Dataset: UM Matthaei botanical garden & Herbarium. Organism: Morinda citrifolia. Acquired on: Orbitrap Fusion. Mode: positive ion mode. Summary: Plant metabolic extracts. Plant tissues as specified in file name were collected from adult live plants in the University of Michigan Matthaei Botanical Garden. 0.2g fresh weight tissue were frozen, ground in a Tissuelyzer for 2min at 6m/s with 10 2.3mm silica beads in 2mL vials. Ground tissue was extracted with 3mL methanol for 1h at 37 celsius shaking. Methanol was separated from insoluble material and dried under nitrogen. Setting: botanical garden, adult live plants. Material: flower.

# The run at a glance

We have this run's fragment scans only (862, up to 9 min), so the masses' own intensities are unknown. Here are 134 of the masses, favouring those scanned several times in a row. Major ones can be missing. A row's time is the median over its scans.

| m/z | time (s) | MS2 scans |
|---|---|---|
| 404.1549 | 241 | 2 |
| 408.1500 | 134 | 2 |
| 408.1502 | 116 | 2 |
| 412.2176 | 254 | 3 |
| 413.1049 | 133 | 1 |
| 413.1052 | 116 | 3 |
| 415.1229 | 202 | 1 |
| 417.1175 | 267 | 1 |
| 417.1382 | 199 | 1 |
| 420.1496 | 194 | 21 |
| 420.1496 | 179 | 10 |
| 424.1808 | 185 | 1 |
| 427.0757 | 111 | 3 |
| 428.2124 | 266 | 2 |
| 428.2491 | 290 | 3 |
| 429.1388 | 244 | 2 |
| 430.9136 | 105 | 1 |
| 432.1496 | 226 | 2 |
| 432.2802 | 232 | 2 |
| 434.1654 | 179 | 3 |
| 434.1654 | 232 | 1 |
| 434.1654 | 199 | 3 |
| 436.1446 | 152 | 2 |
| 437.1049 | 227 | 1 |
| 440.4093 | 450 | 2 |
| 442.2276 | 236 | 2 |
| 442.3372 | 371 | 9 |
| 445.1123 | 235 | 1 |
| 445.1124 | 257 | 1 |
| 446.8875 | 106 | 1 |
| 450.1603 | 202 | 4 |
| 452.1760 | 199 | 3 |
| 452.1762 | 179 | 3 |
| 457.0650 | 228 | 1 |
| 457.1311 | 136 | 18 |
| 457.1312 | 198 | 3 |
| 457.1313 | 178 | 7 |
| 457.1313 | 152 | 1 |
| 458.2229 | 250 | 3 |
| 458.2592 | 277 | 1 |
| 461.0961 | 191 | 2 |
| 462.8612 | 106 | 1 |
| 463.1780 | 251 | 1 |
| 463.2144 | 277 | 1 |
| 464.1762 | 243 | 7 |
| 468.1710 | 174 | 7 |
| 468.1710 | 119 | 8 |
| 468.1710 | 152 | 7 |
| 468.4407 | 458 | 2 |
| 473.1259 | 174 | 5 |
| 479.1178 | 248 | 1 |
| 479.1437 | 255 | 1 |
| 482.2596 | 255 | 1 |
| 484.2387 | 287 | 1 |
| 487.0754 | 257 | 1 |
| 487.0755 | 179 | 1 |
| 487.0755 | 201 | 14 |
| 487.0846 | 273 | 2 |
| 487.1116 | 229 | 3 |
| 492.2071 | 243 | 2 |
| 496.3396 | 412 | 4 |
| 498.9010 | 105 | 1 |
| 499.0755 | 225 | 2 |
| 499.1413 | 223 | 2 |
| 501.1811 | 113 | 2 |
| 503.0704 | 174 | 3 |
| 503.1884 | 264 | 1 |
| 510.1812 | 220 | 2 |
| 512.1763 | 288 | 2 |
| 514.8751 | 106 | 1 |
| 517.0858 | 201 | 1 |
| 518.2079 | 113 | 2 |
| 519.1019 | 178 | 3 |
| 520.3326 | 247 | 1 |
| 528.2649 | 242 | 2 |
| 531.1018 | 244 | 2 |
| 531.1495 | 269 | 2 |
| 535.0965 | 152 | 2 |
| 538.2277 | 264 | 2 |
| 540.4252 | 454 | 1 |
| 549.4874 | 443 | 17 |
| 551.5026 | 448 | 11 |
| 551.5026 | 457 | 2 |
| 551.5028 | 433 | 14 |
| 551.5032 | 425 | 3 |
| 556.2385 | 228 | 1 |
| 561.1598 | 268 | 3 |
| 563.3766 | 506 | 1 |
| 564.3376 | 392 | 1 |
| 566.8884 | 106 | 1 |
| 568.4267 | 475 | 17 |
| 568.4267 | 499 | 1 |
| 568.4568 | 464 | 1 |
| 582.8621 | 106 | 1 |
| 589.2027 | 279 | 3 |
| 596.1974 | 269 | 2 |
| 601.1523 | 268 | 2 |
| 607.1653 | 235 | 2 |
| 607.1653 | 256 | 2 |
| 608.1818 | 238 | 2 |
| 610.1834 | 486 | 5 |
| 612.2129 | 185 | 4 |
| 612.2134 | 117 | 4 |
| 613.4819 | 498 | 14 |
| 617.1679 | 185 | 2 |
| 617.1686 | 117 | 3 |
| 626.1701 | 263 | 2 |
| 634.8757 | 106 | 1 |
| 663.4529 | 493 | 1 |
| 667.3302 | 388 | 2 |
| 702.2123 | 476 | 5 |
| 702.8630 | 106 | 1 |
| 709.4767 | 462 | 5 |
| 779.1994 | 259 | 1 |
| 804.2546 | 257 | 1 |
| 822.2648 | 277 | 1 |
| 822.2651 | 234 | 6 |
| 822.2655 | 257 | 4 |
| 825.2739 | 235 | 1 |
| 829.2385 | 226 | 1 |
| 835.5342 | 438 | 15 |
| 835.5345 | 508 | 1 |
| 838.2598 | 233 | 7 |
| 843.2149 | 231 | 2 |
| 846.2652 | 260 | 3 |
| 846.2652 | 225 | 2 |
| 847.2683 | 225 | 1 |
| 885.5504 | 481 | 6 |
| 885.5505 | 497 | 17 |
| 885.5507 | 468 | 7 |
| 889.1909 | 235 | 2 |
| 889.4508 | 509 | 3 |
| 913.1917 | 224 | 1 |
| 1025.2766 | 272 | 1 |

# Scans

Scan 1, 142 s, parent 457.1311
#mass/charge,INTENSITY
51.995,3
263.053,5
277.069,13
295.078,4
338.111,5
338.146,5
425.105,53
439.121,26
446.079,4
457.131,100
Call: Fragments: 439.121 C18H24NaO11+, 425.105 C17H22NaO11+, 263.053 C11H12NaO6+. C18H26NaO12+; most likely C18H26O12 as [M+Na]+. No structure assigned.

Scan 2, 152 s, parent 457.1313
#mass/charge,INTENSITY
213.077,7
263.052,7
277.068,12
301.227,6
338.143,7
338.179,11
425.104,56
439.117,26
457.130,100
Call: [M+Na]+ of C18H26O12; a weak lead is COc1cc(OC2OC(COC3OCC(O)(CO)C3O)C(O)C(O)C2O)ccc1O or something close to it. Another ion of the same compound would help confirm this.

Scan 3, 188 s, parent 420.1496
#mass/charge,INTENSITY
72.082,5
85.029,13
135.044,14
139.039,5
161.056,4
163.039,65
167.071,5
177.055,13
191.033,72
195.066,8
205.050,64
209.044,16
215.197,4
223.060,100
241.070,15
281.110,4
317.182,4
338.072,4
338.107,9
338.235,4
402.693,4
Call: Peaks explained: 223.060 C11H11O5+, 205.050 C11H9O4+, 191.033 C10H7O4+, 163.039 C9H7O3+. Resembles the [M+NH4]+ spectrum of Geniposide (COC(=O)C1=COC(OC2OC(CO)C(O)C(O)C2O)C2C(CO)=CCC12, m/z 406.1708); the precursor differs by +O -H2. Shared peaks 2, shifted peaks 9. That gives C17H22O11 ([M+NH4]+). Reads as CH2 oxidized to a carbonyl. The scaffold is a hypothesis.

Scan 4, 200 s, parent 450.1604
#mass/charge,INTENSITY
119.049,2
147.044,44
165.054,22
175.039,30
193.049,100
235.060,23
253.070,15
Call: Asperulosidic acid, C18H24O12, [M+NH4]+, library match (level 2). SMILES C(OC(C)=O)C1=CC(O)C2C(C(=O)O)=COC(OC3OC(CO)C(O)C(O)C3O)C12 No standard was run, so an isomer is possible.

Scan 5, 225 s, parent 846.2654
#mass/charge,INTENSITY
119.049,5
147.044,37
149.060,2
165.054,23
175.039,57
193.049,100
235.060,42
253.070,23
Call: [M+NH4]+ of C36H44O22; a weak lead is CC(=O)OCC1=CC(O)C2C(C(=O)OC3C(OC4OC=C5C(=O)OC6C=C(COC(C)=O)C4C56)OC(CO)C(O)C3O)=COC(OC3OC(CO)C(O)C(O)C3O)C12 or something close to it.
Chance of each structure for C36H44O22 [M+NH4]+: CC(=O)OCC1=CC(O)C2C(C(=O)OC3C(OC4OC=C5C(=O)OC6C=C(COC(C)=O)C4C56)OC(CO)C(O)C3O)=COC(OC3OC(CO)C(O)C(O)C3O)C12: 0.39 | CC(=O)OCC1=CC(O)C2C(C(=O)OCC3OC(OC4OC=C5C(=O)OC6C=C(COC(C)=O)C4C56)C(O)C(O)C3O)=COC(OC3OC(CO)C(O)C(O)C3O)C12: 0.18 | something else: 0.43

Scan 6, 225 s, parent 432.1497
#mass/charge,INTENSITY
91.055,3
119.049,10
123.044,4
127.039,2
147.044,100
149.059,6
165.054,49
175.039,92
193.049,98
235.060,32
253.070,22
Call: [M+NH4]+ of C18H22O11; a weak lead is asperuloside, CC(=O)OCC1=CC2OC(=O)C3=COC(OC4OC(CO)C(O)C(O)C4O)C1C32 or something close to it.

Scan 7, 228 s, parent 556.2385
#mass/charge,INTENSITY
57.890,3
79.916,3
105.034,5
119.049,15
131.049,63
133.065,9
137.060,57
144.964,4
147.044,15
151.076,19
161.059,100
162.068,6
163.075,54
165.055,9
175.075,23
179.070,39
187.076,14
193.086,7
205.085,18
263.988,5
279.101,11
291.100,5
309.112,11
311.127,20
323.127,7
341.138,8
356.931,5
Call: Assigned ions: 161.059 C10H9O2+, 131.049 C9H7O+. [M+NH4]+ of C26H34O12; a weak lead is COc1cc(C(OC2OC(CO)C(O)C(O)C2O)C(CO)Oc2ccc(C=CCO)cc2OC)ccc1O or something close to it.

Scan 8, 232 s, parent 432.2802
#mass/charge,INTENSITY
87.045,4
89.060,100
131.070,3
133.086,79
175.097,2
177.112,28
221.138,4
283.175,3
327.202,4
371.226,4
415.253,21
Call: [M+NH4]+ of C18H38O10, probably Nonaethylene glycol, OCCOCCOCCOCCOCCOCCOCCOCCOCCO.
Chance of each structure for C18H38O10 [M+NH4]+: Nonaethylene glycol, OCCOCCOCCOCCOCCOCCOCCOCCOCCO: 0.88 | something else: 0.12

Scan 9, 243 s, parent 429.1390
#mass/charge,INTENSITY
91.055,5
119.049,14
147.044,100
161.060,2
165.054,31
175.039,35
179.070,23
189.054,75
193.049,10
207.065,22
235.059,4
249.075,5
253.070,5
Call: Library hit: Daphylloside; C19H26O12; [M+H-H2O]+; C12C(COC(C)=O)=CC(O)C1C(C(=O)OC)=COC2OC1OC(CO)C(O)C(O)C1O. Regioisomers cannot be ruled out by MS2.

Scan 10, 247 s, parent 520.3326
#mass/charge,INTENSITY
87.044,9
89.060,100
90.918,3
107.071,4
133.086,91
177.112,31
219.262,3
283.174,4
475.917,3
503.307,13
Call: [M+NH4]+, C22H46O12, OCCOCCOCCOCCOCCOCCOCCOCCOCCOCCOCCO, undecaethylene glycol [level 2]

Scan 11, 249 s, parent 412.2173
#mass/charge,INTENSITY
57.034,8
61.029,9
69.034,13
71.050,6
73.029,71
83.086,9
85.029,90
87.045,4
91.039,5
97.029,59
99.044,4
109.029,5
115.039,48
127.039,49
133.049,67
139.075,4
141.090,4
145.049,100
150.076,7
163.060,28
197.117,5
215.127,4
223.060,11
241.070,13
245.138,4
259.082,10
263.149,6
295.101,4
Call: Fragments: 145.049 C6H9O4+, 133.049 C5H9O4+, 85.029 C4H5O2+, 73.029 C3H5O2+. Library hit: 3-Hexenylvicianoside; C17H30O10; [M+NH4]+; CCC=CCCOC1OC(COC2OCC(O)C(O)C2O)C(O)C(O)C1O. Isomers are not excluded.

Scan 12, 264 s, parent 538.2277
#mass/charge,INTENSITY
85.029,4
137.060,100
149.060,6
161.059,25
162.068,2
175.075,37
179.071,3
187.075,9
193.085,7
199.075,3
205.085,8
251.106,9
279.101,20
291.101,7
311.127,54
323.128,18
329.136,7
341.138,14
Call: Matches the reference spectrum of Dehydrodiconiferyl alcohol 4-O-beta-D-glucopyranoside. Formula C26H32O11, ion [M+NH4]+, structure COc1cc(C2Oc3c(OC)cc(C=CCO)cc3C2CO)ccc1OC1OC(CO)C(O)C(O)C1O. Isomers are not excluded.

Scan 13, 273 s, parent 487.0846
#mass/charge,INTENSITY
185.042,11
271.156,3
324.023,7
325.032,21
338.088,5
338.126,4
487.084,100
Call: Assigned ions: 325.032 C15H10NaO7+, 185.042 C6H10NaO5+. [M+Na]+ of C21H20O12; a weak lead is Hyperoside, O=c1c(OC2OC(CO)C(O)C(O)C2O)c(-c2ccc(O)c(O)c2)oc2cc(O)cc(O)c12 or something close to it. Likely class: Flavonoids.

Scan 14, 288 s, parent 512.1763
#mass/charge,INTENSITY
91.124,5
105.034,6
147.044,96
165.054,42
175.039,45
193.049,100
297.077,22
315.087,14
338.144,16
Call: [M+NH4]+ of C23H26O12; a weak lead is O=C(O)C1=COC(OC2OC(CO)C(O)C(O)C2O)C2C(COC(=O)c3ccccc3)=CCC12O or something close to it. Likely class: Prenol lipids.
Chance of each structure for C23H26O12 [M+NH4]+: O=C(O)C1=COC(OC2OC(CO)C(O)C(O)C2O)C2C(COC(=O)c3ccccc3)=CCC12O: 0.20 | O=C(O)C1=COC(OC2OC(CO)C(O)C(O)C2O)C2C(COC(=O)c3ccccc3)=CC(O)C12: 0.18 | something else: 0.62

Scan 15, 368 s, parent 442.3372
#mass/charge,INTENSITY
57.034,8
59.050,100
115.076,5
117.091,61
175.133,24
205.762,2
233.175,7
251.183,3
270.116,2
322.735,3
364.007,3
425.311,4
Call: Assigned product ions: 175.133 C9H19O3+, 117.091 C6H13O2+, 59.050 C3H7O+, 57.034 C3H5O+. [M+NH4]+ of C21H44O8, probably PPG (7), CC(O)COC(C)COC(C)COC(C)COC(C)COC(C)COC(C)CO.
Chance of each structure for C21H44O8 [M+NH4]+: PPG (7), CC(O)COC(C)COC(C)COC(C)COC(C)COC(C)COC(C)CO: 0.86 | CC(O)COCC(C)OCC(C)OCC(C)OCC(C)OCC(C)OCC(C)O: 0.03 | something else: 0.11

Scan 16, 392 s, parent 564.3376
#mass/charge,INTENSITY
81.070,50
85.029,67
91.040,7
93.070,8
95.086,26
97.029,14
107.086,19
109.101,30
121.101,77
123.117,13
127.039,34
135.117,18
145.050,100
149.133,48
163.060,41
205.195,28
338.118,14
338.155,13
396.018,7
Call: [M+NH4]+ of C27H46O11; a weak lead is CC(C)=CCCC(C)=CCCC(C)=CCOC1OC(CO)C(OC2OC(CO)C(O)C(O)C2O)C(O)C1O or something close to it.
Chance of each structure for C27H46O11 [M+NH4]+: CC(C)=CCCC(C)=CCCC(C)=CCOC1OC(CO)C(OC2OC(CO)C(O)C(O)C2O)C(O)C1O: 0.16 | CC(C)=CCCC(C)=CCCC(C)=CCOC1OC(COC2OC(CO)C(O)C(O)C2O)C(O)C(O)C1O (in silico): 0.04 | something else: 0.80

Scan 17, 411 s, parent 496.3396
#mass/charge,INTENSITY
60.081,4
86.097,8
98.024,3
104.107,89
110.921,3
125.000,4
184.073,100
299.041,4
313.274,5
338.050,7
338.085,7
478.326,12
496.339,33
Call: lysophosphatidylcholine; LPC 16:0; C24H50NO7P; [M+H]+. Branching and the place of the chain on the backbone are not determined.

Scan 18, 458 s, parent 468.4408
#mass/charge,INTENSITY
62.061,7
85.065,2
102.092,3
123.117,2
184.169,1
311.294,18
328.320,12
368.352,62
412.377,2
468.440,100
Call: Likely CCCCCCCCCCCCCCCCCC(=O)OCCN1C(C)(C)CC(O)CC1(C)C or a close isomer (C29H57NO3, [M+H]+).

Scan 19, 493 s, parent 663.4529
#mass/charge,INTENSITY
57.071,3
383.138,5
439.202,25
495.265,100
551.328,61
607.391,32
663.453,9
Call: The precursor loses C4H8 (butene) to 607.391. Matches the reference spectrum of Tris(2,4-di-tert-butylphenyl)phosphate. Formula C42H63O4P, ion [M+H]+, structure CC(C)(C)c1ccc(OP(=O)(Oc2ccc(C(C)(C)C)cc2C(C)(C)C)Oc2ccc(C(C)(C)C)cc2C(C)(C)C)c(C(C)(C)C)c1.

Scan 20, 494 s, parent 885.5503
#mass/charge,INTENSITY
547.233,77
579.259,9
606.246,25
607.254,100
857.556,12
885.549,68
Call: [M+H]+ of C55H72N4O6; a weak lead is Pheophytin-b, C=Cc1c(C)c2cc3nc(c4c5[nH]c(cc6nc(cc1[nH]2)C(C=O)=C6CC)c(C)c5C(=O)C4C(=O)OC)C(CCC(=O)OCC=C(C)CCCC(C)CCCC(C)CCCC(C)C)C3C or something close to it. Likely class: Tetrapyrroles and derivatives.

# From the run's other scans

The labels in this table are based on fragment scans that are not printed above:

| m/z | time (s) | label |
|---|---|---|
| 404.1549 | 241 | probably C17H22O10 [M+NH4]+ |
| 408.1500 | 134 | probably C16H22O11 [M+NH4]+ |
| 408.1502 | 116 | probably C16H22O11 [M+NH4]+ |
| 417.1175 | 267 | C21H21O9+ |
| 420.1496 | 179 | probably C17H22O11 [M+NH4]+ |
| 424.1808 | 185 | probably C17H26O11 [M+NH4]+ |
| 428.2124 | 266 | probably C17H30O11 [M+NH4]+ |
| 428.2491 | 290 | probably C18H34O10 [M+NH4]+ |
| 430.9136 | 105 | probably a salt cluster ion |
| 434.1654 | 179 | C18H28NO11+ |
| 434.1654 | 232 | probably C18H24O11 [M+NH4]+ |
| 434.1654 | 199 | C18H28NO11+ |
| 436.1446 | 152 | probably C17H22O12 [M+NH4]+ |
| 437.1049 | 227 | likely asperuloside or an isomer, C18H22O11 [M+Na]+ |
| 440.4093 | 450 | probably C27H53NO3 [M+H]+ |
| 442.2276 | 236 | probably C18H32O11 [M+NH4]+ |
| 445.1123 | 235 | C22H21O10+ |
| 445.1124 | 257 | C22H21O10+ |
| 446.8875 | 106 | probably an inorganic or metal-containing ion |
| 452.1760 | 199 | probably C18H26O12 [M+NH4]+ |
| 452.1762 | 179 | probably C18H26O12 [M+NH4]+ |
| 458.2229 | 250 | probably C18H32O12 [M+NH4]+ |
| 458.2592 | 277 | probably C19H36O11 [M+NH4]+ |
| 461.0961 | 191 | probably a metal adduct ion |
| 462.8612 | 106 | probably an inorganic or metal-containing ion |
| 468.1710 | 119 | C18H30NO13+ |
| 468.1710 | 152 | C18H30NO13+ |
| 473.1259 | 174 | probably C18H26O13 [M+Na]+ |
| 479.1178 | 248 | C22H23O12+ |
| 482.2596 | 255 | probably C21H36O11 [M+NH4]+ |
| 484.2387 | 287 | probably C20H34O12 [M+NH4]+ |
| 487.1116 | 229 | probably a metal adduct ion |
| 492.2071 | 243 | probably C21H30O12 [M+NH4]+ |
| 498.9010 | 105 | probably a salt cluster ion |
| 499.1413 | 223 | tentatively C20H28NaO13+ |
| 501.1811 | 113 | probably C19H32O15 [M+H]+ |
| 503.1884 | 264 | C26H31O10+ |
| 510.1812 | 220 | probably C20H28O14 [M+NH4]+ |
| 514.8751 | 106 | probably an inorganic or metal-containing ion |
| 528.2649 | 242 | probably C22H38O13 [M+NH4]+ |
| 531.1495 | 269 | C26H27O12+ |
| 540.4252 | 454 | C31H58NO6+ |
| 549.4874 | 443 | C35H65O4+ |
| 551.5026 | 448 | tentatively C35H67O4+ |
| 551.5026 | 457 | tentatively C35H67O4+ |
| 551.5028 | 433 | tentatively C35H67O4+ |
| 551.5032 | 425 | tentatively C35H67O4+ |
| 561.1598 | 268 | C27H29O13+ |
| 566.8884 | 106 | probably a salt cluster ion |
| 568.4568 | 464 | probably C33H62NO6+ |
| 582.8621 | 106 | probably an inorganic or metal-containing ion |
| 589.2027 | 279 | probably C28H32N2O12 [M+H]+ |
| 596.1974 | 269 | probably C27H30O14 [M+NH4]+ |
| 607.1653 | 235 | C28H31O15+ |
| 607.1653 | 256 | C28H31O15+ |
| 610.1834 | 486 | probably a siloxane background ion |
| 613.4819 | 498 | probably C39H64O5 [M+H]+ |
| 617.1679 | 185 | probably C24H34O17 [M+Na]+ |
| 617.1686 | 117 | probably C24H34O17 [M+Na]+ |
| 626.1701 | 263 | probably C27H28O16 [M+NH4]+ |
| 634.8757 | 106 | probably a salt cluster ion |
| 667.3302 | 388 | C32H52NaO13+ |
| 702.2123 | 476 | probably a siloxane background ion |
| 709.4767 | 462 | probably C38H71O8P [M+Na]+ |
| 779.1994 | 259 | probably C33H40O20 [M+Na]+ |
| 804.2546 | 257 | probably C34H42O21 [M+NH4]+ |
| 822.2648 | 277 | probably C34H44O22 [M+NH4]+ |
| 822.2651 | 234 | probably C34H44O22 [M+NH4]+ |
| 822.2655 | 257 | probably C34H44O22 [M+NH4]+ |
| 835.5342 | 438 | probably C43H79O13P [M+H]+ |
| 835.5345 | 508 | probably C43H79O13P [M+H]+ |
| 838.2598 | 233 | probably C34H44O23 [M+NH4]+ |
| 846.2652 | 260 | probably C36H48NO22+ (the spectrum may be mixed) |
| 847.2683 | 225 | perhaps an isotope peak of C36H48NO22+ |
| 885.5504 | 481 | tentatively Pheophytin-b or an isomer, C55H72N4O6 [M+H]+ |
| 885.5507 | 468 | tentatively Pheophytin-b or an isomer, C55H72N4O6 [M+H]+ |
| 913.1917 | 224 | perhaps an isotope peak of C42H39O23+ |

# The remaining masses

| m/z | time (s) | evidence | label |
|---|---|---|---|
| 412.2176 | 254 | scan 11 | putatively 3-Hexenylvicianoside or an isomer, C17H30O10 [M+NH4]+ |
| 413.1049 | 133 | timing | probably [M+Na]+ of the molecule that gives 408.1500 (C16H22O11) |
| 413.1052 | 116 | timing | probably [M+Na]+ of the molecule that gives 408.1502 (C16H22O11) |
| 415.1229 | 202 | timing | probably [M+H-H2O]+ of the molecule that gives 450.1603 (putatively Asperulosidic acid or an isomer) |
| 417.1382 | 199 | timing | probably [M+H-H2O]+ of the molecule that gives 452.1760 (C18H26O12) |
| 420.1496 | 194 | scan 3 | probably C17H22O11 [M+NH4]+ |
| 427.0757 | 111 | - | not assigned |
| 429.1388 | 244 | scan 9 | putatively Daphylloside or an isomer, C19H26O12 [M+H-H2O]+ |
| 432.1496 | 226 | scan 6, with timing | probably [M+NH4]+ of the molecule that gives 437.1049 (likely asperuloside or an isomer) |
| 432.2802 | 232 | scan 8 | likely Nonaethylene glycol, C18H38O10 [M+NH4]+, usually a lab contaminant |
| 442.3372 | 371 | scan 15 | likely PPG (7), C21H44O8 [M+NH4]+, usually a lab contaminant |
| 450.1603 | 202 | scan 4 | putatively Asperulosidic acid or an isomer, C18H24O12 [M+NH4]+ |
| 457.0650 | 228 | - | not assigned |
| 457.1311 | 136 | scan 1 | probably C18H26O12 [M+Na]+ |
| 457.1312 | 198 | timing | probably [M+Na]+ of the molecule that gives 452.1760 (C18H26O12) |
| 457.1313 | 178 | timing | probably [M+Na]+ of the molecule that gives 452.1762 (C18H26O12) |
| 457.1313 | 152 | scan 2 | tentatively COc1cc(OC2OC(COC3OCC(O)(CO)C3O)C(O)C(O)C2O)ccc1O or an isomer, C18H26O12 [M+Na]+ |
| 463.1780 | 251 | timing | probably [M+Na]+ of the molecule that gives 458.2229 (C18H32O12) |
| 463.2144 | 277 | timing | probably [M+Na]+ of the molecule that gives 458.2592 (C19H36O11) |
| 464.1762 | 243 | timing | probably [M+NH4]+ of the molecule that gives 429.1388 (putatively Daphylloside or an isomer) |
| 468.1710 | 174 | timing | probably [M+NH4]+ of the molecule that gives 473.1259 (C18H26O13) |
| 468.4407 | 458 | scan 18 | likely CCCCCCCCCCCCCCCCCC(=O)OCCN1C(C)(C)CC(O)CC1(C)C or an isomer, C29H57NO3 [M+H]+, usually a lab contaminant |
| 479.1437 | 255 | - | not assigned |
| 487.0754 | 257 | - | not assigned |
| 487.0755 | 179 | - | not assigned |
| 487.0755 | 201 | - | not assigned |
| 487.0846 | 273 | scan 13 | tentatively Hyperoside or an isomer, C21H20O12 [M+Na]+ |
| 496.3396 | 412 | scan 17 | LPC 16:0, C24H50NO7P [M+H]+ |
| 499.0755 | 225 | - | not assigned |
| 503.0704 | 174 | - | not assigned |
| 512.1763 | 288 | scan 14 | tentatively O=C(O)C1=COC(OC2OC(CO)C(O)C(O)C2O)C2C(COC(=O)c3ccccc3)=CCC12O or an isomer, C23H26O12 [M+NH4]+ |
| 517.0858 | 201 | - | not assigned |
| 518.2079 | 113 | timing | probably [M+NH4]+ of the molecule that gives 501.1811 (C19H32O15) |
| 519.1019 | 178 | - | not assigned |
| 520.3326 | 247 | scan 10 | putatively undecaethylene glycol, C22H46O12 [M+NH4]+, usually a lab contaminant |
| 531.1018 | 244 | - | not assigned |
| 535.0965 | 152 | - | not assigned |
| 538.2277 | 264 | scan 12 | putatively Dehydrodiconiferyl alcohol 4-O-beta-D-glucopyranoside or an isomer, C26H32O11 [M+NH4]+ |
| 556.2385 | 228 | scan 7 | tentatively COc1cc(C(OC2OC(CO)C(O)C(O)C2O)C(CO)Oc2ccc(C=CCO)cc2OC)ccc1O or an isomer, C26H34O12 [M+NH4]+ |
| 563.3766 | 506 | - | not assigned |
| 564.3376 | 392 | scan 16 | tentatively CC(C)=CCCC(C)=CCCC(C)=CCOC1OC(CO)C(OC2OC(CO)C(O)C(O)C2O)C(O)C1O or an isomer, C27H46O11 [M+NH4]+ |
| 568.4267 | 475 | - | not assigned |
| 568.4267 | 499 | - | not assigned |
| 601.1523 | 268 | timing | probably [M+Na]+ of the molecule that gives 596.1974 (C27H30O14) |
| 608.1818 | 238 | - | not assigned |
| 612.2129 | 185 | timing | probably [M+NH4]+ of the molecule that gives 617.1679 (C24H34O17) |
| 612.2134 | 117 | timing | probably [M+NH4]+ of the molecule that gives 617.1686 (C24H34O17) |
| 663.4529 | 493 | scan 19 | putatively Tris(2,4-di-tert-butylphenyl)phosphate, C42H63O4P [M+H]+, usually a lab contaminant |
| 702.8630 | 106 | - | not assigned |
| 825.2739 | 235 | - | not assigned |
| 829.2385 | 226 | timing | probably [M+H]+ of the molecule that gives 846.2652 (C36H44O22) |
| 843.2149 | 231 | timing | probably [M+Na]+ of the molecule that gives 838.2598 (C34H44O23) |
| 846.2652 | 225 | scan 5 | tentatively CC(=O)OCC1=CC(O)C2C(C(=O)OC3C(OC4OC=C5C(=O)OC6C=C(COC(C)=O)C4C56)OC(CO)C(O)C3O)=COC(OC3OC(CO)C(O)C(O)C3O)C12 or an isomer, C36H44O22 [M+NH4]+ |
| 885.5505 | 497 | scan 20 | tentatively Pheophytin-b or an isomer, C55H72N4O6 [M+H]+ |
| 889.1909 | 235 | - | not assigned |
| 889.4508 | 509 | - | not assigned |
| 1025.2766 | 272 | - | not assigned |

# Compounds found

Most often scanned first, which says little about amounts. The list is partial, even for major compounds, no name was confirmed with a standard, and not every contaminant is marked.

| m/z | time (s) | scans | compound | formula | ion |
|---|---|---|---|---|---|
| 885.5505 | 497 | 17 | tentatively Pheophytin-b or an isomer | C55H72N4O6 | [M+H]+ |
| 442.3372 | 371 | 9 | likely PPG (7), usually a lab contaminant | C21H44O8 | [M+NH4]+ |
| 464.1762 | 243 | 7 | putatively Daphylloside or an isomer | C19H26O12 | probably [M+NH4]+ |
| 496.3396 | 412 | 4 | LPC 16:0 | C24H50NO7P | [M+H]+ |
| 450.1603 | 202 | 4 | putatively Asperulosidic acid or an isomer | C18H24O12 | [M+NH4]+ |
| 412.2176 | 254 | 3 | putatively 3-Hexenylvicianoside or an isomer | C17H30O10 | [M+NH4]+ |
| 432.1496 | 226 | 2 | likely asperuloside or an isomer | C18H22O11 | probably [M+NH4]+ |
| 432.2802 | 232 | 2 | likely Nonaethylene glycol, usually a lab contaminant | C18H38O10 | [M+NH4]+ |
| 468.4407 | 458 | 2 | likely CCCCCCCCCCCCCCCCCC(=O)OCCN1C(C)(C)CC(O)CC1(C)C or an isomer, usually a lab contaminant | C29H57NO3 | [M+H]+ |
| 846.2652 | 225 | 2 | tentatively CC(=O)OCC1=CC(O)C2C(C(=O)OC3C(OC4OC=C5C(=O)OC6C=C(COC(C)=O)C4C56)OC(CO)C(O)C3O)=COC(OC3OC(CO)C(O)C(O)C3O)C12 or an isomer | C36H44O22 | [M+NH4]+ |
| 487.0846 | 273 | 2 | tentatively Hyperoside or an isomer | C21H20O12 | [M+Na]+ |
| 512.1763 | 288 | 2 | tentatively O=C(O)C1=COC(OC2OC(CO)C(O)C(O)C2O)C2C(COC(=O)c3ccccc3)=CCC12O or an isomer | C23H26O12 | [M+NH4]+ |
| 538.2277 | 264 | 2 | putatively Dehydrodiconiferyl alcohol 4-O-beta-D-glucopyranoside or an isomer | C26H32O11 | [M+NH4]+ |
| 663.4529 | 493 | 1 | putatively Tris(2,4-di-tert-butylphenyl)phosphate, usually a lab contaminant | C42H63O4P | [M+H]+ |
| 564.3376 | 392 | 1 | tentatively CC(C)=CCCC(C)=CCCC(C)=CCOC1OC(CO)C(OC2OC(CO)C(O)C(O)C2O)C(O)C1O or an isomer | C27H46O11 | [M+NH4]+ |
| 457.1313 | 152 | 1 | tentatively COc1cc(OC2OC(COC3OCC(O)(CO)C3O)C(O)C(O)C2O)ccc1O or an isomer | C18H26O12 | [M+Na]+ |
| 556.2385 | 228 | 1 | tentatively COc1cc(C(OC2OC(CO)C(O)C(O)C2O)C(CO)Oc2ccc(C=CCO)cc2OC)ccc1O or an isomer | C26H34O12 | [M+NH4]+ |
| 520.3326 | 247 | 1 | putatively undecaethylene glycol, usually a lab contaminant | C22H46O12 | [M+NH4]+ |